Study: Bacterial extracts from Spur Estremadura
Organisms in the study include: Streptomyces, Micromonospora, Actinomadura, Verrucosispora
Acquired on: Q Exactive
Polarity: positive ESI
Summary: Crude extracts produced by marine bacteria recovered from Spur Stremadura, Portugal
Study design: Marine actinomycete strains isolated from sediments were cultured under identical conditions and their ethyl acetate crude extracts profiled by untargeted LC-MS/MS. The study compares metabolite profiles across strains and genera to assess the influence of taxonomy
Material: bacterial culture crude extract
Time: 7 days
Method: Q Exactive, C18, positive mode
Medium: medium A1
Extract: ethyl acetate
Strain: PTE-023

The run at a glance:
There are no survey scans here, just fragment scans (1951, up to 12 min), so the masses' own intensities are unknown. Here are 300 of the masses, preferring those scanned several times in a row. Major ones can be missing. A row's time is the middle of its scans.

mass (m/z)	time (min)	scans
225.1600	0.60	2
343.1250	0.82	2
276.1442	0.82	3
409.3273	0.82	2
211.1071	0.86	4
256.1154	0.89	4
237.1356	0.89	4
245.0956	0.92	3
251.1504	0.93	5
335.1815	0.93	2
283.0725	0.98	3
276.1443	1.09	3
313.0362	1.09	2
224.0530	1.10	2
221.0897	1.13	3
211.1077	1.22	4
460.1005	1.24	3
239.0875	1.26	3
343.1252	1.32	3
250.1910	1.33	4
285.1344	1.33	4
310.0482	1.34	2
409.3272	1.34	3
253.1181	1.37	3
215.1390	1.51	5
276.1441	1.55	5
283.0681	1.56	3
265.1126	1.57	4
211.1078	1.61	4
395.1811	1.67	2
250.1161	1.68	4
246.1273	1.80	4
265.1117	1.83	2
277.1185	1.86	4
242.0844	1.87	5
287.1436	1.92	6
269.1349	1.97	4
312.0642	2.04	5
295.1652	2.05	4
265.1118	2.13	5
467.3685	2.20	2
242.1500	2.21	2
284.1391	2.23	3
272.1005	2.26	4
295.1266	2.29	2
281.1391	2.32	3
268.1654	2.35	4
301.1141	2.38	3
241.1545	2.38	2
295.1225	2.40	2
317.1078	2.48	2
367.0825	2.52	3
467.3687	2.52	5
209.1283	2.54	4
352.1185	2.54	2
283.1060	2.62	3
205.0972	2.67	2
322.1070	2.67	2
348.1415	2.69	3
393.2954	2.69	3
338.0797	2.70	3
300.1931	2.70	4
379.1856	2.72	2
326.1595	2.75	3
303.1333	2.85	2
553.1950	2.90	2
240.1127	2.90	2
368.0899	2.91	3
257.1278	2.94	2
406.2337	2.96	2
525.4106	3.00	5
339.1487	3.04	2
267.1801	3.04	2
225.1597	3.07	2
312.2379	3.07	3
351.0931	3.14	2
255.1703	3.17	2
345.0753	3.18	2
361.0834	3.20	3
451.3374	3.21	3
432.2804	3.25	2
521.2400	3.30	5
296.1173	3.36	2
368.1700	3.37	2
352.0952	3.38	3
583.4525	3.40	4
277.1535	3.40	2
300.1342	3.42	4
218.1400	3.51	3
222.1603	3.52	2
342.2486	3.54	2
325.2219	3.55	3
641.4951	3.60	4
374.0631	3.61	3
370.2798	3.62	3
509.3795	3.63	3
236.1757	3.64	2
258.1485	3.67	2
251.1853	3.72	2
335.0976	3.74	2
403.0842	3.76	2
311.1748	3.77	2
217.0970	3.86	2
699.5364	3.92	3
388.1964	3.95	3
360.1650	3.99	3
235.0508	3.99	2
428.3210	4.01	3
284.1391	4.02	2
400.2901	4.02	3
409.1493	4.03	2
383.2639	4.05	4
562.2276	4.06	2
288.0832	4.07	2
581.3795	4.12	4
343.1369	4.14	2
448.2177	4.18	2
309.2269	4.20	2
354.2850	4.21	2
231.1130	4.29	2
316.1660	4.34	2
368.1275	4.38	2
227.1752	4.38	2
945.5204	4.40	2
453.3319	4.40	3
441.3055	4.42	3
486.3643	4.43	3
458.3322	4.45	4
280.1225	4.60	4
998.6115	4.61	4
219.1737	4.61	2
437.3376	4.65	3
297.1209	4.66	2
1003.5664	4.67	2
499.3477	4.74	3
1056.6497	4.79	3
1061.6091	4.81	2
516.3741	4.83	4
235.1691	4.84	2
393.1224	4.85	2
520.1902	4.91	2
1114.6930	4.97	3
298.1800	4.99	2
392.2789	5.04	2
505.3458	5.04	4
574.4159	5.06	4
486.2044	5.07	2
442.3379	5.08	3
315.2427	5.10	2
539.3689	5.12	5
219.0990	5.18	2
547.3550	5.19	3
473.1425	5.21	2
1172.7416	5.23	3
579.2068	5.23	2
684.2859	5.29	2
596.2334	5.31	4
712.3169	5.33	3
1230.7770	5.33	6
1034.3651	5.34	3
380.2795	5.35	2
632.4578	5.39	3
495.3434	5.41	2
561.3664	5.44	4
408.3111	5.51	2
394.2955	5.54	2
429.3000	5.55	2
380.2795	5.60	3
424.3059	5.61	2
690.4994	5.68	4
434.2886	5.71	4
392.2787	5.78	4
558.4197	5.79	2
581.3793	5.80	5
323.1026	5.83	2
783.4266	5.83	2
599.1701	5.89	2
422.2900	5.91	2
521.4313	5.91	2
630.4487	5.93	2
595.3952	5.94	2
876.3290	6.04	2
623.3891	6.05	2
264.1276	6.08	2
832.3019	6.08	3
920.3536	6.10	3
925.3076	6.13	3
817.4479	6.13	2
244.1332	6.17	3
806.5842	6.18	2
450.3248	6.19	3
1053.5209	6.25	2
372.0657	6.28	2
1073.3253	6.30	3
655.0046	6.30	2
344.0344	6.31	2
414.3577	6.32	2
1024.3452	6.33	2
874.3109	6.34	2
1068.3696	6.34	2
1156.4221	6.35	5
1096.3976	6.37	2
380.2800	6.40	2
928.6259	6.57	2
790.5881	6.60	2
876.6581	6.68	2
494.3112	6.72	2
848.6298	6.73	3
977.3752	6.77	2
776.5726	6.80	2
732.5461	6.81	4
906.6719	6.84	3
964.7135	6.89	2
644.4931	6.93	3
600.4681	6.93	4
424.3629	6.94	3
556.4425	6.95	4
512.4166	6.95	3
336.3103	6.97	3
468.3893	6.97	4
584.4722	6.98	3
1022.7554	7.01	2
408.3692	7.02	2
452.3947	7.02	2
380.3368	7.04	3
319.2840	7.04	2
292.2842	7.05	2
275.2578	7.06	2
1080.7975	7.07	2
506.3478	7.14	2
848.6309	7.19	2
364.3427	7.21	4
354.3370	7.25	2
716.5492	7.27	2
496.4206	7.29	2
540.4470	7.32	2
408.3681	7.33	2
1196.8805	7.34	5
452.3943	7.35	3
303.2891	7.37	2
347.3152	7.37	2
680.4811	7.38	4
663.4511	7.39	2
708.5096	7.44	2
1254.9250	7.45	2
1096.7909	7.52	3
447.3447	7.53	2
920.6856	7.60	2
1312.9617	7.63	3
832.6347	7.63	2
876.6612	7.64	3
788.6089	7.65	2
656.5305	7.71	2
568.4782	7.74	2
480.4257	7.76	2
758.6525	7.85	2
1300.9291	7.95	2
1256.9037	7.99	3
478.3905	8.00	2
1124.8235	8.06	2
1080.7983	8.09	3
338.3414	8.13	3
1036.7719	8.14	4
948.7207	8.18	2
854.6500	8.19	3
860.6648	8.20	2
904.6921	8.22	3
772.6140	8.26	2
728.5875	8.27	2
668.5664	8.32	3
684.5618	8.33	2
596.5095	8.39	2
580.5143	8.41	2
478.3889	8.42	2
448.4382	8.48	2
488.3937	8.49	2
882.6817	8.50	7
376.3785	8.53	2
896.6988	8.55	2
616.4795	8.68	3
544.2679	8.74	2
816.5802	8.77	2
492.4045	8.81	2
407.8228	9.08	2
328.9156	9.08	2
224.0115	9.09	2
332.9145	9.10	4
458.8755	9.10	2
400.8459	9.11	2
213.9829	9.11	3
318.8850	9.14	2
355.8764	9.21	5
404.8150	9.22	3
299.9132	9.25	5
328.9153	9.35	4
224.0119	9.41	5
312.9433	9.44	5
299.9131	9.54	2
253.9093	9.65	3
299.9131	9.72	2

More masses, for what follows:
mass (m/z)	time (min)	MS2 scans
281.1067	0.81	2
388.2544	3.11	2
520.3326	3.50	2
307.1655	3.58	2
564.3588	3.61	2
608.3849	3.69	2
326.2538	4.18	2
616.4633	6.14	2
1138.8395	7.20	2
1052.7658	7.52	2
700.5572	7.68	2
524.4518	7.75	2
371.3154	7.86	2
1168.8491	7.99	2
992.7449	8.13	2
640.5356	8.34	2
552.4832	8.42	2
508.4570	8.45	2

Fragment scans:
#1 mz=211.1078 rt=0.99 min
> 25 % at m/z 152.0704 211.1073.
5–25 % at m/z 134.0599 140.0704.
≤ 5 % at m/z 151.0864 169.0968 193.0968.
Tentatively CC(=O)NCc1c(CO)cnc(C)c1O (C10H14N2O3, [M+H]+).
Candidates for C10H14N2O3 [M+H]+, with the chance of each: CC(=O)NCc1c(CO)cnc(C)c1O: 0.65; CC(=O)NCc1c(C)cc(C)n(O)c1=O: 0.04; CC(=O)OCc1cnc(C)c(O)c1CN: 0.04; something else: 0.27
Peaks: m/z 134.0599 C8H8NO+ (loss of C2H7NO2); m/z 140.0704 C7H10NO2+ (loss of C3H5NO); m/z 152.0704 C8H10NO2+ (loss of C2H5NO); m/z 211.1073 precursor

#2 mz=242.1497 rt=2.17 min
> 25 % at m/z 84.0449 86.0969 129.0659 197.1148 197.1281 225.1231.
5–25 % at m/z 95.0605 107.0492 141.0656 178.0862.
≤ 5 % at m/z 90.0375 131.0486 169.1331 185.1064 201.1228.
[M+H]+ of C11H19N3O3; a weak lead is CC(C)CC1NC(=O)C(CCC(N)=O)NC1=O or something close to it.
Peaks: m/z 84.0449 C4H6NO+; m/z 86.0969 C5H12N+; m/z 95.0605 C5H7N2+; m/z 107.0492 C7H7O+; m/z 129.0659 C5H9N2O2+; m/z 141.0656 C6H9N2O2+; m/z 169.1331 C9H17N2O+ (loss of C2H3NO2); m/z 178.0862 C10H12NO2+; m/z 197.1281 C10H17N2O2+ (loss of CH3NO); m/z 225.1231 C11H17N2O3+ (loss of NH3)

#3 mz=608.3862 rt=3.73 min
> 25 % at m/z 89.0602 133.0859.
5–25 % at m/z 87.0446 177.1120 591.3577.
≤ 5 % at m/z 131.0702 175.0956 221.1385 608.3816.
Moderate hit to HO-PEG13-OH, OCCOCCOCCOCCOCCOCCOCCOCCOCCOCCOCCOCCOCCO; C26H54O14 as [M+NH4]+. The formula is firmer than the structure.
Peaks: m/z 87.0446 C4H7O2+; m/z 89.0602 C4H9O2+; m/z 133.0859 C6H13O3+; m/z 177.1120 C8H17O4+; m/z 221.1385 C10H21O5+; m/z 608.3816 precursor

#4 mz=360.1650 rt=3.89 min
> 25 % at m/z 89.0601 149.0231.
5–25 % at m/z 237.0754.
[M+NH4]+ of C16H22O8; a weak lead is bis[2-(2-hydroxyethoxy)ethyl] benzene-1,2-dicarboxylate, O=C(OCCOCCO)c1ccccc1C(=O)OCCOCCO or something close to it. Likely class: Benzene and substituted derivatives.
Candidates for C16H22O8 [M+NH4]+, with the chance of each: bis[2-(2-hydroxyethoxy)ethyl] benzene-1,2-dicarboxylate, O=C(OCCOCCO)c1ccccc1C(=O)OCCOCCO: 0.30; something else: 0.70
Peaks: m/z 89.0601 C4H9O2+; m/z 149.0231 C8H5O3+

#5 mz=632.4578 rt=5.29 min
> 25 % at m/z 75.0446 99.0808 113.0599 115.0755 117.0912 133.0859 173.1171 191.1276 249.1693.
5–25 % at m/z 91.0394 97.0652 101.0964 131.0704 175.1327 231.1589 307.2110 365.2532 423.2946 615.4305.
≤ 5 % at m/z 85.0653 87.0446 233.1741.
[M+NH4]+ of C30H62O12; a weak lead is CC(O)COC(C)COC(C)COC(COCC(C)OCC(C)OC(C)CO)COCC(C)OCC(C)OC(C)CO or something close to it.
Peaks: m/z 75.0446 C3H7O2+; m/z 91.0394 C3H7O3+; m/z 97.0652 C6H9O+; m/z 99.0808 C6H11O+; m/z 101.0964 C6H13O+; m/z 113.0599 C6H9O2+; m/z 115.0755 C6H11O2+; m/z 117.0912 C6H13O2+; m/z 131.0704 C6H11O3+; m/z 133.0859 C6H13O3+; m/z 173.1171 C9H17O3+; m/z 175.1327 C9H19O3+; m/z 191.1276 C9H19O4+; m/z 231.1589 C12H23O4+; m/z 233.1741 C12H25O4+; m/z 249.1693 C12H25O5+; m/z 307.2110 C15H31O6+; m/z 615.4305 C30H63O12+ (loss of NH3)

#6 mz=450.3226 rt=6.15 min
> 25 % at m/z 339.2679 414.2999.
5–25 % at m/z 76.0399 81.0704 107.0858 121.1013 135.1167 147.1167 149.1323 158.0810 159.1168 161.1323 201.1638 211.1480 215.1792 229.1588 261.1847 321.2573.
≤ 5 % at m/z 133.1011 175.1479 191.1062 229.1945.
Glycoursodeoxycholic acid, CC(CCC(=O)NCC(=O)O)C1CCC2C3C(O)CC4CC(O)CCC4(C)C3CCC12C or a close isomer (C26H43NO5, [M+H]+). Likely class: Steroids and steroid derivatives.
Peaks: m/z 76.0399 C2H6NO2+; m/z 81.0704 C6H9+; m/z 107.0858 C8H11+; m/z 121.1013 C9H13+; m/z 133.1011 C10H13+; m/z 135.1167 C10H15+; m/z 147.1167 C11H15+; m/z 149.1323 C11H17+; m/z 158.0810 C7H12NO3+; m/z 159.1168 C12H15+; m/z 161.1323 C12H17+; m/z 175.1479 C13H19+; m/z 191.1062 C12H15O2+; m/z 201.1638 C15H21+; m/z 211.1480 C16H19+; m/z 215.1792 C16H23+; m/z 229.1588 C16H21O+; m/z 229.1945 C17H25+; m/z 261.1847 C17H25O2+; m/z 321.2573 C24H33+; m/z 339.2679 C24H35O+; m/z 414.2999 C26H40NO3+ (loss of 2 H2O)

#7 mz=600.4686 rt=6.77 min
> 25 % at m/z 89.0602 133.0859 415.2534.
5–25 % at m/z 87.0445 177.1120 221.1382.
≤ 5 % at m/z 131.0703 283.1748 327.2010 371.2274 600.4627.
[M+NH4]+ of C30H62O10; probably Polidocanol, CCCCCCCCCCCCOCCOCCOCCOCCOCCOCCOCCOCCOCCO or a near isomer.
Peaks: m/z 87.0445 C4H7O2+; m/z 89.0602 C4H9O2+; m/z 133.0859 C6H13O3+; m/z 177.1120 C8H17O4+; m/z 221.1382 C10H21O5+; m/z 415.2534 C18H39O10+; m/z 600.4627 precursor

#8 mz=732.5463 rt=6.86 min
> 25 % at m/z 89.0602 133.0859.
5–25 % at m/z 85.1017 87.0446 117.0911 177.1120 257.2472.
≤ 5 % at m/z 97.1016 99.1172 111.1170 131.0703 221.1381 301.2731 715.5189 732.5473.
[M+NH4]+ of C36H74O13; a weak lead is CCCCCCCCCCCCOCCOCCOCCOCCOCCOCCOCCOCCOCCOCCOCCOCCO or something close to it.
Peaks: m/z 85.1017 C6H13+; m/z 87.0446 C4H7O2+; m/z 89.0602 C4H9O2+; m/z 97.1016 C7H13+; m/z 117.0911 C6H13O2+; m/z 133.0859 C6H13O3+; m/z 177.1120 C8H17O4+; m/z 257.2472 C16H33O2+; m/z 732.5473 precursor

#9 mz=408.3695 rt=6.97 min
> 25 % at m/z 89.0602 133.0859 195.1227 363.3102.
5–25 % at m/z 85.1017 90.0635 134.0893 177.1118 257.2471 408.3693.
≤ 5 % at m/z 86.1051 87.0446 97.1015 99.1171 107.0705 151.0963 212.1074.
[M+NH4]+ of C22H46O5; a weak lead is 2-[2-[2-(2-tetradecoxyethoxy)ethoxy]ethoxy]ethanol, CCCCCCCCCCCCCCOCCOCCOCCOCCO or something close to it. Likely class: Organooxygen compounds.
Peaks: m/z 85.1017 C6H13+; m/z 151.0963 C6H15O4+; m/z 195.1227 C8H19O5+; m/z 363.3102 C20H43O5+ (loss of C2H7N); m/z 408.3693 precursor

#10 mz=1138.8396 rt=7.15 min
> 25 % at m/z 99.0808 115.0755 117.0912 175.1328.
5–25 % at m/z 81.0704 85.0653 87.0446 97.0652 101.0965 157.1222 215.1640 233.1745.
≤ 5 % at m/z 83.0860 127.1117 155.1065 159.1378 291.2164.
Tentatively CC(O)COC(C)COC(C)COC(C)COC(C)COC(C)COC(C)COC(C)COC(C)COC(C)COC(C)COC(C)COC(C)COC(C)COC(C)COC(C)COC(C)COC(C)COC(C)CO (C57H116O20, [M+NH4]+).
Candidates for C57H116O20 [M+NH4]+, with the chance of each: CC(O)COC(C)COC(C)COC(C)COC(C)COC(C)COC(C)COC(C)COC(C)COC(C)COC(C)COC(C)COC(C)COC(C)COC(C)COC(C)COC(C)COC(C)COC(C)CO: 0.61; something else: 0.39
Peaks: m/z 81.0704 C6H9+; m/z 85.0653 C5H9O+; m/z 87.0446 C4H7O2+; m/z 97.0652 C6H9O+; m/z 99.0808 C6H11O+; m/z 101.0965 C6H13O+; m/z 115.0755 C6H11O2+; m/z 117.0912 C6H13O2+; m/z 127.1117 C8H15O+; m/z 157.1222 C9H17O2+; m/z 159.1378 C9H19O2+; m/z 175.1328 C9H19O3+; m/z 215.1640 C12H23O3+; m/z 233.1745 C12H25O4+

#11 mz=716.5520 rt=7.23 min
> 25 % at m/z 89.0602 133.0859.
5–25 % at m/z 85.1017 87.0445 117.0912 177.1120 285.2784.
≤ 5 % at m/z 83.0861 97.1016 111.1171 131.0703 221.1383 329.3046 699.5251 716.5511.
[M+NH4]+ of C36H74O12; a weak lead is CCCCCCCCCCCCCCOCCOCCOCCOCCOCCOCCOCCOCCOCCOCCOCCO or something close to it.
Peaks: m/z 83.0861 C6H11+; m/z 85.1017 C6H13+; m/z 87.0445 C4H7O2+; m/z 89.0602 C4H9O2+; m/z 97.1016 C7H13+; m/z 117.0912 C6H13O2+; m/z 133.0859 C6H13O3+; m/z 177.1120 C8H17O4+; m/z 285.2784 C18H37O2+; m/z 699.5251 C36H75O12+ (loss of NH3); m/z 716.5511 precursor

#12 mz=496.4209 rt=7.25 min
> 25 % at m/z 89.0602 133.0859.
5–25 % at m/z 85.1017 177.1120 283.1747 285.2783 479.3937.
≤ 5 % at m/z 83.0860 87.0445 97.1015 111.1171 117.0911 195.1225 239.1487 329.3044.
[M+NH4]+ of C26H54O7; a weak lead is 3,6,9,12,15,18-Hexaoxadotriacontan-1-ol, CCCCCCCCCCCCCCOCCOCCOCCOCCOCCOCCO or something close to it. Likely class: Organooxygen compounds.
Peaks: m/z 83.0860 C6H11+; m/z 85.1017 C6H13+; m/z 97.1015 C7H13+; m/z 283.1747 C12H27O7+; m/z 479.3937 C26H55O7+ (loss of NH3)

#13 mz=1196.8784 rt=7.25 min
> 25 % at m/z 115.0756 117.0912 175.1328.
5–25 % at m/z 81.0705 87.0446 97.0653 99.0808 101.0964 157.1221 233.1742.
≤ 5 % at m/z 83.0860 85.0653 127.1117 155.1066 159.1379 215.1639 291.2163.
Tentatively CC(O)COC(C)COC(C)COC(C)COC(C)COC(C)COC(C)COC(C)COC(C)COC(C)COC(C)COC(C)COC(C)COC(C)COC(C)COC(C)COC(C)COC(C)COC(C)COC(C)CO (C60H122O21, [M+NH4]+).
Candidates for C60H122O21 [M+NH4]+, with the chance of each: CC(O)COC(C)COC(C)COC(C)COC(C)COC(C)COC(C)COC(C)COC(C)COC(C)COC(C)COC(C)COC(C)COC(C)COC(C)COC(C)COC(C)COC(C)COC(C)COC(C)CO: 0.66; something else: 0.34
Peaks: m/z 81.0705 C6H9+; m/z 87.0446 C4H7O2+; m/z 97.0653 C6H9O+; m/z 99.0808 C6H11O+; m/z 101.0964 C6H13O+; m/z 115.0756 C6H11O2+; m/z 117.0912 C6H13O2+; m/z 157.1221 C9H17O2+; m/z 159.1379 C9H19O2+; m/z 175.1328 C9H19O3+; m/z 233.1742 C12H25O4+

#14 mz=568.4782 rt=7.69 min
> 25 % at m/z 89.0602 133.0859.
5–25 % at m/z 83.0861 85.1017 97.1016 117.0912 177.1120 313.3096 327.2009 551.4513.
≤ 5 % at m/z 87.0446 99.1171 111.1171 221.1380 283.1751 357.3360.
[M+NH4]+ of C30H62O8; a weak lead is CCCCCCCCCCCCCCCCOCCOCCOCCOCCOCCOCCOCCO or something close to it.
Peaks: m/z 83.0861 C6H11+; m/z 85.1017 C6H13+; m/z 97.1016 C7H13+; m/z 117.0912 C6H13O2+; m/z 327.2009 C14H31O8+; m/z 551.4513 C30H63O8+ (loss of NH3)

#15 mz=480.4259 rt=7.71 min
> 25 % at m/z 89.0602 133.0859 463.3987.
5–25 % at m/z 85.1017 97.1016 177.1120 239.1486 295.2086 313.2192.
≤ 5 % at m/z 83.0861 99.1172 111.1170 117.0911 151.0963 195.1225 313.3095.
[M+NH4]+ of C26H54O6; a weak lead is 2-[2-[2-[2-(2-hexadecoxyethoxy)ethoxy]ethoxy]ethoxy]ethanol, CCCCCCCCCCCCCCCCOCCOCCOCCOCCOCCO or something close to it.
Peaks: m/z 83.0861 C6H11+; m/z 85.1017 C6H13+; m/z 97.1016 C7H13+; m/z 151.0963 C6H15O4+; m/z 239.1486 C10H23O6+; m/z 463.3987 C26H55O6+ (loss of NH3)

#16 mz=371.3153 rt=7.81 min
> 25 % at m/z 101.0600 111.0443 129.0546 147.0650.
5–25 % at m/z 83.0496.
Putatively Di(2-ethylhexyl) adipate (C22H42O4, [M+H]+): CCCCC(CC)COC(=O)CCCCC(=O)OCC(CC)CCCC.
Peaks: m/z 83.0496 C5H7O+; m/z 101.0600 C5H9O2+; m/z 111.0443 C6H7O2+; m/z 129.0546 C6H9O3+; m/z 147.0650 C6H11O4+

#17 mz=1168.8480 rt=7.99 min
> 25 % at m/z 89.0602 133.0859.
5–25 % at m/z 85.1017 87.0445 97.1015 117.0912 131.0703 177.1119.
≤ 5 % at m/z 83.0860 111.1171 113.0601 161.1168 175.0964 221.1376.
[M+NH4]+ of C58H118O21; a weak lead is CCCCCCCCCCCCCCCCCCOCCOCCOCCOCCOCCOCCOCCOCCOCCOCCOCCOCCOCCOCCOCCOCCOCCOCCOCCOCCO or something close to it.
Peaks: m/z 83.0860 C6H11+; m/z 85.1017 C6H13+; m/z 87.0445 C4H7O2+; m/z 89.0602 C4H9O2+; m/z 97.1015 C7H13+; m/z 117.0912 C6H13O2+; m/z 131.0703 C6H11O3+; m/z 133.0859 C6H13O3+; m/z 177.1119 C8H17O4+

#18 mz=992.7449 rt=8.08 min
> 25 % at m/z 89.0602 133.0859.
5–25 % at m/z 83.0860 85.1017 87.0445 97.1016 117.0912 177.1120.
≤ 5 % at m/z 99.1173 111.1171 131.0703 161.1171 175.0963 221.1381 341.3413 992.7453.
[M+NH4]+ of C50H102O17; a weak lead is CCCCCCCCCCCCCCCCCCOCCOCCOCCOCCOCCOCCOCCOCCOCCOCCOCCOCCOCCOCCOCCOCCO or something close to it.
Peaks: m/z 83.0860 C6H11+; m/z 85.1017 C6H13+; m/z 87.0445 C4H7O2+; m/z 89.0602 C4H9O2+; m/z 97.1016 C7H13+; m/z 111.1171 C8H15+; m/z 117.0912 C6H13O2+; m/z 133.0859 C6H13O3+; m/z 177.1120 C8H17O4+; m/z 992.7453 precursor

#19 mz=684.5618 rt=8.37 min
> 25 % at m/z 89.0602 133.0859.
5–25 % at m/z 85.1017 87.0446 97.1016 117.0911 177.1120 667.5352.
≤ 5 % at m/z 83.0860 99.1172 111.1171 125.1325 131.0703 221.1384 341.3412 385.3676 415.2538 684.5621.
[M+NH4]+ of C36H74O10; a weak lead is CCCCCCCCCCCCCCCCCCOCCOCCOCCOCCOCCOCCOCCOCCOCCO or something close to it. Likely class: Organooxygen compounds.
Peaks: m/z 83.0860 C6H11+; m/z 85.1017 C6H13+; m/z 87.0446 C4H7O2+; m/z 97.1016 C7H13+; m/z 111.1171 C8H15+; m/z 117.0911 C6H13O2+; m/z 341.3412 C22H45O2+; m/z 667.5352 C36H75O10+ (loss of NH3); m/z 684.5621 precursor

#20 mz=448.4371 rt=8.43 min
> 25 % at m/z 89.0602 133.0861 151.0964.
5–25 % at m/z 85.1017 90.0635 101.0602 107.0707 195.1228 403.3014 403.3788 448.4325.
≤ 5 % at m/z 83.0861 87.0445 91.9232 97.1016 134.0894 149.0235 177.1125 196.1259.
[M+NH4]+ of C26H54O4; a weak lead is 2-[2-(2-icosoxyethoxy)ethoxy]ethanol, CCCCCCCCCCCCCCCCCCCCOCCOCCOCCO or something close to it.
Peaks: m/z 85.1017 C6H13+; m/z 97.1016 C7H13+; m/z 101.0602 C5H9O2+; m/z 107.0707 C4H11O3+; m/z 151.0964 C6H15O4+; m/z 403.3788 C24H51O4+ (loss of C2H7N); m/z 448.4325 precursor

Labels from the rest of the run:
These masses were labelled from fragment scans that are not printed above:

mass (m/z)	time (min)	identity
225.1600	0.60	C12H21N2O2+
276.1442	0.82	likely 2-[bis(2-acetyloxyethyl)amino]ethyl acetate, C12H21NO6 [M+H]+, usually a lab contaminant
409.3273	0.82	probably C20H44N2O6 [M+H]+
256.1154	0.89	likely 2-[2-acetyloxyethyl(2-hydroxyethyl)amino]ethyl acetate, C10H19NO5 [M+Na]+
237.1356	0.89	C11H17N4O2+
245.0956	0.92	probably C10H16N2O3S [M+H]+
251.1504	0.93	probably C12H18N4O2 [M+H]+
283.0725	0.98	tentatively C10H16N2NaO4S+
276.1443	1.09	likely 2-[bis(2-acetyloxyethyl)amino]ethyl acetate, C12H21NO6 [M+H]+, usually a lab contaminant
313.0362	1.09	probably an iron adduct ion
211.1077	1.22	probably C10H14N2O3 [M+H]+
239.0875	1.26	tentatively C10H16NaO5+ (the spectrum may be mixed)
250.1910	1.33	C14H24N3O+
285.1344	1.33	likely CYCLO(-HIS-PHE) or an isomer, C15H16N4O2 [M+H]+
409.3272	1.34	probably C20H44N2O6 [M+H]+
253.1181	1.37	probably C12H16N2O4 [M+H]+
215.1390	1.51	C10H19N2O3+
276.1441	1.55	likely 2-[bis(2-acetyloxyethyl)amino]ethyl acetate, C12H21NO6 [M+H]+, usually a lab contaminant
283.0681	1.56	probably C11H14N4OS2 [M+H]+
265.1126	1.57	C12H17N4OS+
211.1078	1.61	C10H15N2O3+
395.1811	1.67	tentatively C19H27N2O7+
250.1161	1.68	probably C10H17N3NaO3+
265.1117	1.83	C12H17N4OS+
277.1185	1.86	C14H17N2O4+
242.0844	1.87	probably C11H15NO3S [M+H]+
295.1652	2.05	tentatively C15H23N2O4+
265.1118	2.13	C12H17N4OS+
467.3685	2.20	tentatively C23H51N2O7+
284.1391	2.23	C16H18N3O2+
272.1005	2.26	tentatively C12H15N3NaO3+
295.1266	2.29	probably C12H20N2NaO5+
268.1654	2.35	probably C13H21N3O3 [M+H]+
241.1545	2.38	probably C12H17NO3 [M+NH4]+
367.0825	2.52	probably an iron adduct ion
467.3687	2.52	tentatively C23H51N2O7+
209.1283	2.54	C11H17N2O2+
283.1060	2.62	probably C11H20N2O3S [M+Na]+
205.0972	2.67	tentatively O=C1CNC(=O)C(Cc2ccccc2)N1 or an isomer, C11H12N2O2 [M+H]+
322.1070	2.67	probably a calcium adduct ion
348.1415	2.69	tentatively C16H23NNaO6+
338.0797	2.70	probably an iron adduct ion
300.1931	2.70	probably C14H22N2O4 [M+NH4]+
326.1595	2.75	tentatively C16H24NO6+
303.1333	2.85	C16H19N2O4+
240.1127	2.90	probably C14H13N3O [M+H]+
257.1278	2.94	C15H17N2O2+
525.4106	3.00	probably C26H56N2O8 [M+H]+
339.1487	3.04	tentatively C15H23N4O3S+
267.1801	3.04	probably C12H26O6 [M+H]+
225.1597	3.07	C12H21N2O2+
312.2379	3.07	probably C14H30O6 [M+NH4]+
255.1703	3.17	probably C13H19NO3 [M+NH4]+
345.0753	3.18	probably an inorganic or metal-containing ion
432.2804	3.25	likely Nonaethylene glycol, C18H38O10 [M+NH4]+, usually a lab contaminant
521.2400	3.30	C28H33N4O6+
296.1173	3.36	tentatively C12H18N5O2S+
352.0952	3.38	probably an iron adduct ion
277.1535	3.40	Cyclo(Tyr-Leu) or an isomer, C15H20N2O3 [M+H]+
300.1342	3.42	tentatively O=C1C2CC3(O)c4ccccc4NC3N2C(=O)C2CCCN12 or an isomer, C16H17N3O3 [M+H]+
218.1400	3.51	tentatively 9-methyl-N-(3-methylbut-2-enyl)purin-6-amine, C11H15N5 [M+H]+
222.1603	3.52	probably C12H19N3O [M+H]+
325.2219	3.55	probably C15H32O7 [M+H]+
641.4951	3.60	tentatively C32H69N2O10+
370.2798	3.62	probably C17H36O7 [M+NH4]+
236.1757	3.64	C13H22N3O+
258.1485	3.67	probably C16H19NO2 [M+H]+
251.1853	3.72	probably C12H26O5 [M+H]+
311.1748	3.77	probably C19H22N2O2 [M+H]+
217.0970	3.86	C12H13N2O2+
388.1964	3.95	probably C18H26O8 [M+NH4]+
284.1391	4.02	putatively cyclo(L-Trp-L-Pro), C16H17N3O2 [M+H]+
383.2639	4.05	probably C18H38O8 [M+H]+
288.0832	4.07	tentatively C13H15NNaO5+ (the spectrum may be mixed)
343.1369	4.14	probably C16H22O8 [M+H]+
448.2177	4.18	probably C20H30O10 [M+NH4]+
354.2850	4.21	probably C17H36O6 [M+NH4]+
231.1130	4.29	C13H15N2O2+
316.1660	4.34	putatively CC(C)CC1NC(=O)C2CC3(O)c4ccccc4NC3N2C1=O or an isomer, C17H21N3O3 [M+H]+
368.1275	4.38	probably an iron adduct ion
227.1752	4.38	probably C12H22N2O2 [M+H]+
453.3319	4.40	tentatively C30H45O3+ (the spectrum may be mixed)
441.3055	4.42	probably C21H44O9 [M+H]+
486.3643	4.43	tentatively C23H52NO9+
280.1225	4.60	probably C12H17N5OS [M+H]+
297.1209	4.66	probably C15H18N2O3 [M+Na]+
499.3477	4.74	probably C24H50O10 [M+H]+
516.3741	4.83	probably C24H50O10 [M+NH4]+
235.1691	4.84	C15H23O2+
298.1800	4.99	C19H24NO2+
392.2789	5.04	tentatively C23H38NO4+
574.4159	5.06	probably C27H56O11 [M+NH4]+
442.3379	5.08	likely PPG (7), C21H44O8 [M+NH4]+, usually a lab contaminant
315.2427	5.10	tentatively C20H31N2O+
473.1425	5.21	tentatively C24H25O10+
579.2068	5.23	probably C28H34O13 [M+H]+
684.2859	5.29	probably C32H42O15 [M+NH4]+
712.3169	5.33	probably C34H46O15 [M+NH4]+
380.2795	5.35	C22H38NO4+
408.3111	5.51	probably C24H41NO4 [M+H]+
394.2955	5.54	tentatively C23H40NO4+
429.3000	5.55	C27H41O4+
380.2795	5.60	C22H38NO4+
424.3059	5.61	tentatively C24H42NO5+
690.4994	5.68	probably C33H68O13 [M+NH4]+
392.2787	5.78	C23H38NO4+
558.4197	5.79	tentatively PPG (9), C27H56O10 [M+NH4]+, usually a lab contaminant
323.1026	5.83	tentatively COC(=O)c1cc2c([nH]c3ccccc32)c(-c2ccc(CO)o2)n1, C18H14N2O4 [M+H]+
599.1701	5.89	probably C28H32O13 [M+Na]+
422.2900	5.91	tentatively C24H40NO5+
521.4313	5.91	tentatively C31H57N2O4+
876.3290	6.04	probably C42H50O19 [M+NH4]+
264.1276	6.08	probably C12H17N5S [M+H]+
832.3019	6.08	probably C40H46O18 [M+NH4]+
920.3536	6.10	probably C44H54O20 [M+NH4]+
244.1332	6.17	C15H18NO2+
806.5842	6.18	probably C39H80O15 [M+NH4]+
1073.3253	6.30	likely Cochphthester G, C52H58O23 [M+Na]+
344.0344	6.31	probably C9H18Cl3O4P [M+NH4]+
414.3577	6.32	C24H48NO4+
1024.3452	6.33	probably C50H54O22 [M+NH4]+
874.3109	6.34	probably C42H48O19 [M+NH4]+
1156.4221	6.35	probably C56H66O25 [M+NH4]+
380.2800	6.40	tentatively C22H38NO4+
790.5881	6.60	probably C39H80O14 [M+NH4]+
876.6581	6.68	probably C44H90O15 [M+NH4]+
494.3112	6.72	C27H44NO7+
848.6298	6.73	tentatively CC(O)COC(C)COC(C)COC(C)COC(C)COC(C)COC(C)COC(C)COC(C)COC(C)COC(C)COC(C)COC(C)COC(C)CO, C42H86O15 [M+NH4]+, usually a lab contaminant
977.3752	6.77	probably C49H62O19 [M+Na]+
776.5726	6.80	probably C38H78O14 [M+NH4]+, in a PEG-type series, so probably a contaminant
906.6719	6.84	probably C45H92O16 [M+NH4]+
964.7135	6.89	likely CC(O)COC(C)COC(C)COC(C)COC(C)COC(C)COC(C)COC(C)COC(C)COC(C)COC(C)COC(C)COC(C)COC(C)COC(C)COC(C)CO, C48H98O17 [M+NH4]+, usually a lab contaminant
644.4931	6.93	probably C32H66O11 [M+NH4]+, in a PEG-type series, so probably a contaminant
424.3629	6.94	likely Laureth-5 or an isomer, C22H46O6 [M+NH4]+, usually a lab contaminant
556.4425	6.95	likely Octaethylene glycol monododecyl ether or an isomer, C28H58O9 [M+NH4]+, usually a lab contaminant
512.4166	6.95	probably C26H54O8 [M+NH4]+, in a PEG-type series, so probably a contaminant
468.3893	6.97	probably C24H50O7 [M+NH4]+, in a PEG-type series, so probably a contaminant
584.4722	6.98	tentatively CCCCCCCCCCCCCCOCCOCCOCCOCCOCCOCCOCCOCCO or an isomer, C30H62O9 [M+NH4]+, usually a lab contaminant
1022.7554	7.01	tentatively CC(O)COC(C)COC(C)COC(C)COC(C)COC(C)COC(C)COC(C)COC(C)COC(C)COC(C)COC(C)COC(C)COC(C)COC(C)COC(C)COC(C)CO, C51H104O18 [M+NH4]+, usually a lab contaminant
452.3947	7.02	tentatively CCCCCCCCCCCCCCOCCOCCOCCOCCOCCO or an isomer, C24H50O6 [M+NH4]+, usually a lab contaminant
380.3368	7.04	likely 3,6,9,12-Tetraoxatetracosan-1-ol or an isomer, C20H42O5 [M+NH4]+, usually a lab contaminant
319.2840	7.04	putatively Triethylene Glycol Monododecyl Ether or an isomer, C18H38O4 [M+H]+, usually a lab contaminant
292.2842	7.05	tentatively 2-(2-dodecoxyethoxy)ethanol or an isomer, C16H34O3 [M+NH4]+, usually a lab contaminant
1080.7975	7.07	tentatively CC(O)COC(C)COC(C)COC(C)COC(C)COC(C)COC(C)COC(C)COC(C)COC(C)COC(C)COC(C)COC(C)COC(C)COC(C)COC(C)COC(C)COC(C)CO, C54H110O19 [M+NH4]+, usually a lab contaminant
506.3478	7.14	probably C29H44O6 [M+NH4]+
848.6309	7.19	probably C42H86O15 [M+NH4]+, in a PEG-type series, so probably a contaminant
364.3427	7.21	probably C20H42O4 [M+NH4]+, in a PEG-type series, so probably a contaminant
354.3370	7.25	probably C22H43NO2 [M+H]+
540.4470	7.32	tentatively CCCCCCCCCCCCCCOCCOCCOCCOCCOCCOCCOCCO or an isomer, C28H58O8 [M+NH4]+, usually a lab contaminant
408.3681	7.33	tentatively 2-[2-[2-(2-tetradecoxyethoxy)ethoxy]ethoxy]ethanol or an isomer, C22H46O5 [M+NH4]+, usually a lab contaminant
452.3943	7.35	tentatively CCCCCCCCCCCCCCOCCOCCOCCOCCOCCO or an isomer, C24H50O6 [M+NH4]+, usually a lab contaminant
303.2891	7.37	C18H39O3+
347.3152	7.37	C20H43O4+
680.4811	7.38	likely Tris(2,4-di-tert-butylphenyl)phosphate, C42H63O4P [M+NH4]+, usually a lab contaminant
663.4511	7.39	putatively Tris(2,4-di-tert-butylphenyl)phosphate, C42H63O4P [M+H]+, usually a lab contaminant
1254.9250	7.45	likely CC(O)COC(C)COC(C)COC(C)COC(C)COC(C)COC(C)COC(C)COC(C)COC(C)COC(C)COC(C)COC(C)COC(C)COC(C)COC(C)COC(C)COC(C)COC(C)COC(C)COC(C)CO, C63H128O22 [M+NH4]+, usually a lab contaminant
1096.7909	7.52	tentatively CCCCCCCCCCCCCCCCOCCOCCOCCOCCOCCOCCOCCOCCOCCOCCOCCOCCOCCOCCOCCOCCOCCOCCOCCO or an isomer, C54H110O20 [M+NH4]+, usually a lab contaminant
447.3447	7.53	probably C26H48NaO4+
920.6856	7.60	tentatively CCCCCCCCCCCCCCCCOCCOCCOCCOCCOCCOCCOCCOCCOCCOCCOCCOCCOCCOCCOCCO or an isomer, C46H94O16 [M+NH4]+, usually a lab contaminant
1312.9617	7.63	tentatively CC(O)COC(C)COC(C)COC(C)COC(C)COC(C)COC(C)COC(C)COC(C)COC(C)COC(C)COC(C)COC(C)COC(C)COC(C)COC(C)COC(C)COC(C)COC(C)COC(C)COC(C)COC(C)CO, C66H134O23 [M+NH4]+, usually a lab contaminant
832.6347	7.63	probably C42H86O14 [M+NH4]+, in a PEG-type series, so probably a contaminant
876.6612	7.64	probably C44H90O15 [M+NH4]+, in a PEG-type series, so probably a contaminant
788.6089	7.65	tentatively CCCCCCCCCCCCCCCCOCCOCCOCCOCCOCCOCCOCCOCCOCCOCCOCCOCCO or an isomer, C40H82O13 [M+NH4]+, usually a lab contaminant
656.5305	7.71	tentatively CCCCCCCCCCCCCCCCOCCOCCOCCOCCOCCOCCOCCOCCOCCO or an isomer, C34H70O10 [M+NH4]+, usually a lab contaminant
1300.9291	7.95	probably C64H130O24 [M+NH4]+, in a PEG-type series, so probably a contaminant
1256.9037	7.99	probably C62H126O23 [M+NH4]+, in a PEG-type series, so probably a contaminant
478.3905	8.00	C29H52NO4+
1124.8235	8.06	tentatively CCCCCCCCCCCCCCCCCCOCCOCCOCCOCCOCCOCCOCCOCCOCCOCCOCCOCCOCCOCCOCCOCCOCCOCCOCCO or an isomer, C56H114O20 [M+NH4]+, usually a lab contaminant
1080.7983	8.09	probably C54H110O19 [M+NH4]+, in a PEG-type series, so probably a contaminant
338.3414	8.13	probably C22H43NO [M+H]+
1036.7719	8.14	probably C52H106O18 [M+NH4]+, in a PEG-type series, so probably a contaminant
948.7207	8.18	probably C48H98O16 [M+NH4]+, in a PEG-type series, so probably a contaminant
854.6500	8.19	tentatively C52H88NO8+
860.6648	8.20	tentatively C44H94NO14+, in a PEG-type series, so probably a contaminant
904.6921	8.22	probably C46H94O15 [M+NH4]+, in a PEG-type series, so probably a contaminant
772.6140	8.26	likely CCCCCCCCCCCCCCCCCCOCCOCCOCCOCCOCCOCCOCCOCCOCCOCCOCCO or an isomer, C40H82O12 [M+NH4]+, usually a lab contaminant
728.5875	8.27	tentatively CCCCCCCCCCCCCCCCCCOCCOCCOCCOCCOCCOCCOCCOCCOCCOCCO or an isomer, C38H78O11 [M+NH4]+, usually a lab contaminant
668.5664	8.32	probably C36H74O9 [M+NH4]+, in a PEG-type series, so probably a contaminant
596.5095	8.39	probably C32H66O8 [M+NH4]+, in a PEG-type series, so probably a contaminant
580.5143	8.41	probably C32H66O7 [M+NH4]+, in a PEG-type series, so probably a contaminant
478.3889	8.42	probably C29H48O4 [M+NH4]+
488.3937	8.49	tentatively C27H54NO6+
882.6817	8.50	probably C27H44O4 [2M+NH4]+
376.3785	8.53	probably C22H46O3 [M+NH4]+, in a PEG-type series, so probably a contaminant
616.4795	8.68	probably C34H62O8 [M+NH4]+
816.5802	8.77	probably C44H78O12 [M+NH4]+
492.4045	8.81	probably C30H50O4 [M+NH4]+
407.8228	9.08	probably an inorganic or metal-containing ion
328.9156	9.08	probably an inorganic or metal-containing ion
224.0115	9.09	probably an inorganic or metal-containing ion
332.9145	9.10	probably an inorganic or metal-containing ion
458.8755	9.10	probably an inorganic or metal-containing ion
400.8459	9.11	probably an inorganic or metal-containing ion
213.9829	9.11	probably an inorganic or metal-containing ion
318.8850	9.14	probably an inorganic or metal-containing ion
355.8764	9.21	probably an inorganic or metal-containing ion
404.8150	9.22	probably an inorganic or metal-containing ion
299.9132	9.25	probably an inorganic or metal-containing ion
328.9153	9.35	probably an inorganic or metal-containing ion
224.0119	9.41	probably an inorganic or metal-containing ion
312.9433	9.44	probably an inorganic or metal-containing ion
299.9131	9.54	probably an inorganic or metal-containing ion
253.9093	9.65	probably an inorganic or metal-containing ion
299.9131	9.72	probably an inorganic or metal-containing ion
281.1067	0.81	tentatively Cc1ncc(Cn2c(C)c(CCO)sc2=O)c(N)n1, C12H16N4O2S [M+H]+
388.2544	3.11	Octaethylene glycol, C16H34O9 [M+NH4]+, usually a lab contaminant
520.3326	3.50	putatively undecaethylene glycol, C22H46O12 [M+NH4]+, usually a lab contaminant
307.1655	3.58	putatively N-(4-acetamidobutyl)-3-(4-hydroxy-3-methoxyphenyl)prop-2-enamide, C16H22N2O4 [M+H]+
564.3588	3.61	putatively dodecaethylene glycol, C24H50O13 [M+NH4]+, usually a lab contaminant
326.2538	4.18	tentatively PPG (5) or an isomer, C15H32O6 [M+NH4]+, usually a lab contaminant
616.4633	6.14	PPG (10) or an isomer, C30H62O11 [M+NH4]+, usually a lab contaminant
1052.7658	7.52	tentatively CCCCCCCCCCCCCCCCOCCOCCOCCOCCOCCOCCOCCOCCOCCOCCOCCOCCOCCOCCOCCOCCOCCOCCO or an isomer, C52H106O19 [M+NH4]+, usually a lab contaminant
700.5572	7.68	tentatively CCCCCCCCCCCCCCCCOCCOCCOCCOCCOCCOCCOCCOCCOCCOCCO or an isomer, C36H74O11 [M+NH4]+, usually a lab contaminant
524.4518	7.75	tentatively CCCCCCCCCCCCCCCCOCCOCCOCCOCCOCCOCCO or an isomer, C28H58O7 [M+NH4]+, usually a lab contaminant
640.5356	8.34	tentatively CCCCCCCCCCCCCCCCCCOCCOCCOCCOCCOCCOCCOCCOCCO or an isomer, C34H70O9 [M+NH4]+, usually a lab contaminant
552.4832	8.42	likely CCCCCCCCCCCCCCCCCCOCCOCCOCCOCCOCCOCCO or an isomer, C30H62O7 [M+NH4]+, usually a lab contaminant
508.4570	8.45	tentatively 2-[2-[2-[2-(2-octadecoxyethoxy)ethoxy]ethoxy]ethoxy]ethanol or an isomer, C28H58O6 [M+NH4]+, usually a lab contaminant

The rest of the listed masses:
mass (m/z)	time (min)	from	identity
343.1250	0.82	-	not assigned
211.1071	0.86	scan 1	tentatively CC(=O)NCc1c(CO)cnc(C)c1O, C10H14N2O3 [M+H]+
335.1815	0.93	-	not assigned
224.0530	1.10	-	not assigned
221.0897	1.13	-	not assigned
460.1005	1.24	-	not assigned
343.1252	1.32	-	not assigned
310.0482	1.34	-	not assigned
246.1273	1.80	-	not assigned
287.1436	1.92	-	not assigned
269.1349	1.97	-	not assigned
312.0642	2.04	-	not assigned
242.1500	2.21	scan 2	tentatively CC(C)CC1NC(=O)C(CCC(N)=O)NC1=O or an isomer, C11H19N3O3 [M+H]+
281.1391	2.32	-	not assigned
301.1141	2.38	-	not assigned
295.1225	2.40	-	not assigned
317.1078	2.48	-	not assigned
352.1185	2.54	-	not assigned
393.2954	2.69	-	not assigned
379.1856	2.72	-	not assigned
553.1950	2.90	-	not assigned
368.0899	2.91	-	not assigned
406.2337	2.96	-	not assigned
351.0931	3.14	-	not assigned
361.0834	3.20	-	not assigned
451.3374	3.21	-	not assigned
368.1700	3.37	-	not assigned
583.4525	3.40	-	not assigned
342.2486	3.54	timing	probably [M+NH4]+ of the molecule that gives 325.2219 (C15H32O7)
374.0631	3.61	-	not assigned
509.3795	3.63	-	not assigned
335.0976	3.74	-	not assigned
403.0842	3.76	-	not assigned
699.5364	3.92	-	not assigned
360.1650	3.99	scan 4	tentatively bis[2-(2-hydroxyethoxy)ethyl] benzene-1,2-dicarboxylate or an isomer, C16H22O8 [M+NH4]+, usually a lab contaminant
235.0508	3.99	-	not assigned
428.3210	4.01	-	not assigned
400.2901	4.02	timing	probably [M+NH4]+ of the molecule that gives 383.2639 (C18H38O8)
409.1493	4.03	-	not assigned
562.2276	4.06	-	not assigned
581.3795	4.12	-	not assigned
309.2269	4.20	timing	probably [M+H]+ of the molecule that gives 326.2538 (tentatively PPG (5) or an isomer), usually a lab contaminant
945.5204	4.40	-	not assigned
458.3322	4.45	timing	probably [M+NH4]+ of the molecule that gives 441.3055 (C21H44O9)
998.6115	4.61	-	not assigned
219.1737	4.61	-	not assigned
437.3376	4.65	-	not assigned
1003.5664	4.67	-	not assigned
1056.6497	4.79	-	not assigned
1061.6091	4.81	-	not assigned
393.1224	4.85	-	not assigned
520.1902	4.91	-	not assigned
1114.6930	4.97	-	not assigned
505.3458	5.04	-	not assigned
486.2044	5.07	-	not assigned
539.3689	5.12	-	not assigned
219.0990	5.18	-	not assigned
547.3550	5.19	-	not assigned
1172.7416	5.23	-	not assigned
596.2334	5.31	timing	probably [M+NH4]+ of the molecule that gives 579.2068 (C28H34O13)
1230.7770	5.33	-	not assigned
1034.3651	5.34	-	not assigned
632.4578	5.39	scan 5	tentatively CC(O)COC(C)COC(C)COC(COCC(C)OCC(C)OC(C)CO)COCC(C)OCC(C)OC(C)CO or an isomer, C30H62O12 [M+NH4]+, usually a lab contaminant
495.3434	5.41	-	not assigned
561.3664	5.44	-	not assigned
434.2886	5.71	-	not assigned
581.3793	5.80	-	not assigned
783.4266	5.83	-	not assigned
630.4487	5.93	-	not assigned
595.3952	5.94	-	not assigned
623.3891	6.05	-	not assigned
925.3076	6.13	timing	probably [M+Na]+ of the molecule that gives 920.3536 (C44H54O20)
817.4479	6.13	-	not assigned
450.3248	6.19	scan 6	Glycoursodeoxycholic acid or an isomer, C26H43NO5 [M+H]+
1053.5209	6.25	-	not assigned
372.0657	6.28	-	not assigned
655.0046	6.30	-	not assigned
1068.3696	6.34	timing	probably [M+NH4]+ of the molecule that gives 1073.3253 (likely Cochphthester G)
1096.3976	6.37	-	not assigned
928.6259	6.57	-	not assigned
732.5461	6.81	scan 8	tentatively CCCCCCCCCCCCOCCOCCOCCOCCOCCOCCOCCOCCOCCOCCOCCOCCO or an isomer, C36H74O13 [M+NH4]+, usually a lab contaminant
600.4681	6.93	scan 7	likely Polidocanol or an isomer, C30H62O10 [M+NH4]+, usually a lab contaminant
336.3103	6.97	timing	probably [M+NH4]+ of the molecule that gives 319.2840 (putatively Triethylene Glycol Monododecyl Ether or an isomer), usually a lab contaminant
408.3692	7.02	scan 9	tentatively 2-[2-[2-(2-tetradecoxyethoxy)ethoxy]ethoxy]ethanol or an isomer, C22H46O5 [M+NH4]+, usually a lab contaminant
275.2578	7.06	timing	probably [M+H]+ of the molecule that gives 292.2842 (tentatively 2-(2-dodecoxyethoxy)ethanol or an isomer), usually a lab contaminant
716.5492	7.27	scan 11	tentatively CCCCCCCCCCCCCCOCCOCCOCCOCCOCCOCCOCCOCCOCCOCCOCCO or an isomer, C36H74O12 [M+NH4]+, usually a lab contaminant
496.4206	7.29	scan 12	tentatively 3,6,9,12,15,18-Hexaoxadotriacontan-1-ol or an isomer, C26H54O7 [M+NH4]+, usually a lab contaminant
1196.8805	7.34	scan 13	tentatively CC(O)COC(C)COC(C)COC(C)COC(C)COC(C)COC(C)COC(C)COC(C)COC(C)COC(C)COC(C)COC(C)COC(C)COC(C)COC(C)COC(C)COC(C)COC(C)COC(C)CO, C60H122O21 [M+NH4]+, usually a lab contaminant
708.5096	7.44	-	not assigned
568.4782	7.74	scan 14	tentatively CCCCCCCCCCCCCCCCOCCOCCOCCOCCOCCOCCOCCO or an isomer, C30H62O8 [M+NH4]+, usually a lab contaminant
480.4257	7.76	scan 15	tentatively 2-[2-[2-[2-(2-hexadecoxyethoxy)ethoxy]ethoxy]ethoxy]ethanol or an isomer, C26H54O6 [M+NH4]+, usually a lab contaminant
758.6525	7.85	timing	probably [2M+NH4]+ of the molecule that gives 371.3154 (putatively Di(2-ethylhexyl) adipate), usually a lab contaminant
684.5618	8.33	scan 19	tentatively CCCCCCCCCCCCCCCCCCOCCOCCOCCOCCOCCOCCOCCOCCOCCO or an isomer, C36H74O10 [M+NH4]+, usually a lab contaminant
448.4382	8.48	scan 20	tentatively 2-[2-(2-icosoxyethoxy)ethoxy]ethanol or an isomer, C26H54O4 [M+NH4]+, usually a lab contaminant
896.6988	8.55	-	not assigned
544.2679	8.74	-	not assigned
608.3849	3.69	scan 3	tentatively HO-PEG13-OH or an isomer, C26H54O14 [M+NH4]+, usually a lab contaminant
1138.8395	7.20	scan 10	tentatively CC(O)COC(C)COC(C)COC(C)COC(C)COC(C)COC(C)COC(C)COC(C)COC(C)COC(C)COC(C)COC(C)COC(C)COC(C)COC(C)COC(C)COC(C)COC(C)CO, C57H116O20 [M+NH4]+, usually a lab contaminant
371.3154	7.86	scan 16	putatively Di(2-ethylhexyl) adipate, C22H42O4 [M+H]+, usually a lab contaminant
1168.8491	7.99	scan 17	tentatively CCCCCCCCCCCCCCCCCCOCCOCCOCCOCCOCCOCCOCCOCCOCCOCCOCCOCCOCCOCCOCCOCCOCCOCCOCCOCCO or an isomer, C58H118O21 [M+NH4]+, usually a lab contaminant
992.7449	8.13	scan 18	tentatively CCCCCCCCCCCCCCCCCCOCCOCCOCCOCCOCCOCCOCCOCCOCCOCCOCCOCCOCCOCCOCCOCCO or an isomer, C50H102O17 [M+NH4]+, usually a lab contaminant

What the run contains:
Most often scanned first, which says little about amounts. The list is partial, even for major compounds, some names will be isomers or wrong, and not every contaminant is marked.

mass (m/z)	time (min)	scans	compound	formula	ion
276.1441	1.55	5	likely 2-[bis(2-acetyloxyethyl)amino]ethyl acetate, usually a lab contaminant	C12H21NO6	[M+H]+
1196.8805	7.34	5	tentatively CC(O)COC(C)COC(C)COC(C)COC(C)COC(C)COC(C)COC(C)COC(C)COC(C)COC(C)COC(C)COC(C)COC(C)COC(C)COC(C)COC(C)COC(C)COC(C)COC(C)CO, usually a lab contaminant	C60H122O21	[M+NH4]+
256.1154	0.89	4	likely 2-[2-acetyloxyethyl(2-hydroxyethyl)amino]ethyl acetate	C10H19NO5	[M+Na]+
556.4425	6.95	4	likely Octaethylene glycol monododecyl ether or an isomer, usually a lab contaminant	C28H58O9	[M+NH4]+
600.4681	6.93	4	likely Polidocanol or an isomer, usually a lab contaminant	C30H62O10	[M+NH4]+
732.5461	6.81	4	tentatively CCCCCCCCCCCCOCCOCCOCCOCCOCCOCCOCCOCCOCCOCCOCCOCCO or an isomer, usually a lab contaminant	C36H74O13	[M+NH4]+
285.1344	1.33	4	likely CYCLO(-HIS-PHE) or an isomer	C15H16N4O2	[M+H]+
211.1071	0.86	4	tentatively CC(=O)NCc1c(CO)cnc(C)c1O	C10H14N2O3	[M+H]+
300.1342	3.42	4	tentatively O=C1C2CC3(O)c4ccccc4NC3N2C(=O)C2CCCN12 or an isomer	C16H17N3O3	[M+H]+
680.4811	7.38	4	likely Tris(2,4-di-tert-butylphenyl)phosphate, usually a lab contaminant	C42H63O4P	[M+NH4]+
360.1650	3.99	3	tentatively bis[2-(2-hydroxyethoxy)ethyl] benzene-1,2-dicarboxylate or an isomer, usually a lab contaminant	C16H22O8	[M+NH4]+
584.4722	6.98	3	tentatively CCCCCCCCCCCCCCOCCOCCOCCOCCOCCOCCOCCOCCO or an isomer, usually a lab contaminant	C30H62O9	[M+NH4]+
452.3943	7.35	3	tentatively CCCCCCCCCCCCCCOCCOCCOCCOCCOCCO or an isomer, usually a lab contaminant	C24H50O6	[M+NH4]+
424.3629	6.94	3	likely Laureth-5 or an isomer, usually a lab contaminant	C22H46O6	[M+NH4]+
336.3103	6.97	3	putatively Triethylene Glycol Monododecyl Ether or an isomer, usually a lab contaminant	C18H38O4	probably [M+NH4]+
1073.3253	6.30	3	likely Cochphthester G	C52H58O23	[M+Na]+
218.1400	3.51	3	tentatively 9-methyl-N-(3-methylbut-2-enyl)purin-6-amine	C11H15N5	[M+H]+
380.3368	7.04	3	likely 3,6,9,12-Tetraoxatetracosan-1-ol or an isomer, usually a lab contaminant	C20H42O5	[M+NH4]+
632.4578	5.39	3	tentatively CC(O)COC(C)COC(C)COC(COCC(C)OCC(C)OC(C)CO)COCC(C)OCC(C)OC(C)CO or an isomer, usually a lab contaminant	C30H62O12	[M+NH4]+
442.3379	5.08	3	likely PPG (7), usually a lab contaminant	C21H44O8	[M+NH4]+
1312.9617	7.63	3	tentatively CC(O)COC(C)COC(C)COC(C)COC(C)COC(C)COC(C)COC(C)COC(C)COC(C)COC(C)COC(C)COC(C)COC(C)COC(C)COC(C)COC(C)COC(C)COC(C)COC(C)COC(C)COC(C)CO, usually a lab contaminant	C66H134O23	[M+NH4]+
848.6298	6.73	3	tentatively CC(O)COC(C)COC(C)COC(C)COC(C)COC(C)COC(C)COC(C)COC(C)COC(C)COC(C)COC(C)COC(C)COC(C)CO, usually a lab contaminant	C42H86O15	[M+NH4]+
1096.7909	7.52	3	tentatively CCCCCCCCCCCCCCCCOCCOCCOCCOCCOCCOCCOCCOCCOCCOCCOCCOCCOCCOCCOCCOCCOCCOCCOCCO or an isomer, usually a lab contaminant	C54H110O20	[M+NH4]+
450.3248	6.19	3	Glycoursodeoxycholic acid or an isomer	C26H43NO5	[M+H]+
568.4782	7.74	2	tentatively CCCCCCCCCCCCCCCCOCCOCCOCCOCCOCCOCCOCCO or an isomer, usually a lab contaminant	C30H62O8	[M+NH4]+
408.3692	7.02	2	tentatively 2-[2-[2-(2-tetradecoxyethoxy)ethoxy]ethoxy]ethanol or an isomer, usually a lab contaminant	C22H46O5	[M+NH4]+
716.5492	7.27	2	tentatively CCCCCCCCCCCCCCOCCOCCOCCOCCOCCOCCOCCOCCOCCOCCOCCO or an isomer, usually a lab contaminant	C36H74O12	[M+NH4]+
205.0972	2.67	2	tentatively O=C1CNC(=O)C(Cc2ccccc2)N1 or an isomer	C11H12N2O2	[M+H]+
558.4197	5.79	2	tentatively PPG (9), usually a lab contaminant	C27H56O10	[M+NH4]+
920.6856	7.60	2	tentatively CCCCCCCCCCCCCCCCOCCOCCOCCOCCOCCOCCOCCOCCOCCOCCOCCOCCOCCOCCOCCO or an isomer, usually a lab contaminant	C46H94O16	[M+NH4]+
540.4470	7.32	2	tentatively CCCCCCCCCCCCCCOCCOCCOCCOCCOCCOCCOCCO or an isomer, usually a lab contaminant	C28H58O8	[M+NH4]+
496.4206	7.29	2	tentatively 3,6,9,12,15,18-Hexaoxadotriacontan-1-ol or an isomer, usually a lab contaminant	C26H54O7	[M+NH4]+
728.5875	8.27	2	tentatively CCCCCCCCCCCCCCCCCCOCCOCCOCCOCCOCCOCCOCCOCCOCCOCCO or an isomer, usually a lab contaminant	C38H78O11	[M+NH4]+
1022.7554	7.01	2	tentatively CC(O)COC(C)COC(C)COC(C)COC(C)COC(C)COC(C)COC(C)COC(C)COC(C)COC(C)COC(C)COC(C)COC(C)COC(C)COC(C)COC(C)CO, usually a lab contaminant	C51H104O18	[M+NH4]+
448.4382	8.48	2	tentatively 2-[2-(2-icosoxyethoxy)ethoxy]ethanol or an isomer, usually a lab contaminant	C26H54O4	[M+NH4]+
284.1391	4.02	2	putatively cyclo(L-Trp-L-Pro)	C16H17N3O2	[M+H]+
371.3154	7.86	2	putatively Di(2-ethylhexyl) adipate, usually a lab contaminant	C22H42O4	[M+H]+
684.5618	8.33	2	tentatively CCCCCCCCCCCCCCCCCCOCCOCCOCCOCCOCCOCCOCCOCCOCCO or an isomer, usually a lab contaminant	C36H74O10	[M+NH4]+
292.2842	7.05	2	tentatively 2-(2-dodecoxyethoxy)ethanol or an isomer, usually a lab contaminant	C16H34O3	[M+NH4]+
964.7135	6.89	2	likely CC(O)COC(C)COC(C)COC(C)COC(C)COC(C)COC(C)COC(C)COC(C)COC(C)COC(C)COC(C)COC(C)COC(C)COC(C)COC(C)CO, usually a lab contaminant	C48H98O17	[M+NH4]+
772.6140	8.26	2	likely CCCCCCCCCCCCCCCCCCOCCOCCOCCOCCOCCOCCOCCOCCOCCOCCOCCO or an isomer, usually a lab contaminant	C40H82O12	[M+NH4]+
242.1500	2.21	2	tentatively CC(C)CC1NC(=O)C(CCC(N)=O)NC1=O or an isomer	C11H19N3O3	[M+H]+
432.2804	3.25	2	likely Nonaethylene glycol, usually a lab contaminant	C18H38O10	[M+NH4]+
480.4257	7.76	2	tentatively 2-[2-[2-[2-(2-hexadecoxyethoxy)ethoxy]ethoxy]ethoxy]ethanol or an isomer, usually a lab contaminant	C26H54O6	[M+NH4]+
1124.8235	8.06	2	tentatively CCCCCCCCCCCCCCCCCCOCCOCCOCCOCCOCCOCCOCCOCCOCCOCCOCCOCCOCCOCCOCCOCCOCCOCCOCCO or an isomer, usually a lab contaminant	C56H114O20	[M+NH4]+
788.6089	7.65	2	tentatively CCCCCCCCCCCCCCCCOCCOCCOCCOCCOCCOCCOCCOCCOCCOCCOCCOCCO or an isomer, usually a lab contaminant	C40H82O13	[M+NH4]+
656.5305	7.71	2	tentatively CCCCCCCCCCCCCCCCOCCOCCOCCOCCOCCOCCOCCOCCOCCO or an isomer, usually a lab contaminant	C34H70O10	[M+NH4]+
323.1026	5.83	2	tentatively COC(=O)c1cc2c([nH]c3ccccc32)c(-c2ccc(CO)o2)n1	C18H14N2O4	[M+H]+
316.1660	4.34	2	putatively CC(C)CC1NC(=O)C2CC3(O)c4ccccc4NC3N2C1=O or an isomer	C17H21N3O3	[M+H]+
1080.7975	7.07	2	tentatively CC(O)COC(C)COC(C)COC(C)COC(C)COC(C)COC(C)COC(C)COC(C)COC(C)COC(C)COC(C)COC(C)COC(C)COC(C)COC(C)COC(C)COC(C)CO, usually a lab contaminant	C54H110O19	[M+NH4]+
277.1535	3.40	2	Cyclo(Tyr-Leu) or an isomer	C15H20N2O3	[M+H]+
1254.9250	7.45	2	likely CC(O)COC(C)COC(C)COC(C)COC(C)COC(C)COC(C)COC(C)COC(C)COC(C)COC(C)COC(C)COC(C)COC(C)COC(C)COC(C)COC(C)COC(C)COC(C)COC(C)COC(C)CO, usually a lab contaminant	C63H128O22	[M+NH4]+
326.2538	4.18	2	tentatively PPG (5) or an isomer, usually a lab contaminant	C15H32O6	[M+NH4]+
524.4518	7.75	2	tentatively CCCCCCCCCCCCCCCCOCCOCCOCCOCCOCCOCCO or an isomer, usually a lab contaminant	C28H58O7	[M+NH4]+
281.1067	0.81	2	tentatively Cc1ncc(Cn2c(C)c(CCO)sc2=O)c(N)n1	C12H16N4O2S	[M+H]+
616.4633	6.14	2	PPG (10) or an isomer, usually a lab contaminant	C30H62O11	[M+NH4]+
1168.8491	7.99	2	tentatively CCCCCCCCCCCCCCCCCCOCCOCCOCCOCCOCCOCCOCCOCCOCCOCCOCCOCCOCCOCCOCCOCCOCCOCCOCCOCCO or an isomer, usually a lab contaminant	C58H118O21	[M+NH4]+
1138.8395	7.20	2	tentatively CC(O)COC(C)COC(C)COC(C)COC(C)COC(C)COC(C)COC(C)COC(C)COC(C)COC(C)COC(C)COC(C)COC(C)COC(C)COC(C)COC(C)COC(C)COC(C)CO, usually a lab contaminant	C57H116O20	[M+NH4]+
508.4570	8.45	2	tentatively 2-[2-[2-[2-(2-octadecoxyethoxy)ethoxy]ethoxy]ethoxy]ethanol or an isomer, usually a lab contaminant	C28H58O6	[M+NH4]+
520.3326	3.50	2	putatively undecaethylene glycol, usually a lab contaminant	C22H46O12	[M+NH4]+
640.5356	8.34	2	tentatively CCCCCCCCCCCCCCCCCCOCCOCCOCCOCCOCCOCCOCCOCCO or an isomer, usually a lab contaminant	C34H70O9	[M+NH4]+
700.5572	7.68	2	tentatively CCCCCCCCCCCCCCCCOCCOCCOCCOCCOCCOCCOCCOCCOCCOCCO or an isomer, usually a lab contaminant	C36H74O11	[M+NH4]+
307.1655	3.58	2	putatively N-(4-acetamidobutyl)-3-(4-hydroxy-3-methoxyphenyl)prop-2-enamide	C16H22N2O4	[M+H]+
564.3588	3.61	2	putatively dodecaethylene glycol, usually a lab contaminant	C24H50O13	[M+NH4]+
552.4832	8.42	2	likely CCCCCCCCCCCCCCCCCCOCCOCCOCCOCCOCCOCCO or an isomer, usually a lab contaminant	C30H62O7	[M+NH4]+
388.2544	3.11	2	Octaethylene glycol, usually a lab contaminant	C16H34O9	[M+NH4]+
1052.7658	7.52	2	tentatively CCCCCCCCCCCCCCCCOCCOCCOCCOCCOCCOCCOCCOCCOCCOCCOCCOCCOCCOCCOCCOCCOCCOCCO or an isomer, usually a lab contaminant	C52H106O19	[M+NH4]+
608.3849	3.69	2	tentatively HO-PEG13-OH or an isomer, usually a lab contaminant	C26H54O14	[M+NH4]+
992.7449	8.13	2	tentatively CCCCCCCCCCCCCCCCCCOCCOCCOCCOCCOCCOCCOCCOCCOCCOCCOCCOCCOCCOCCOCCOCCO or an isomer, usually a lab contaminant	C50H102O17	[M+NH4]+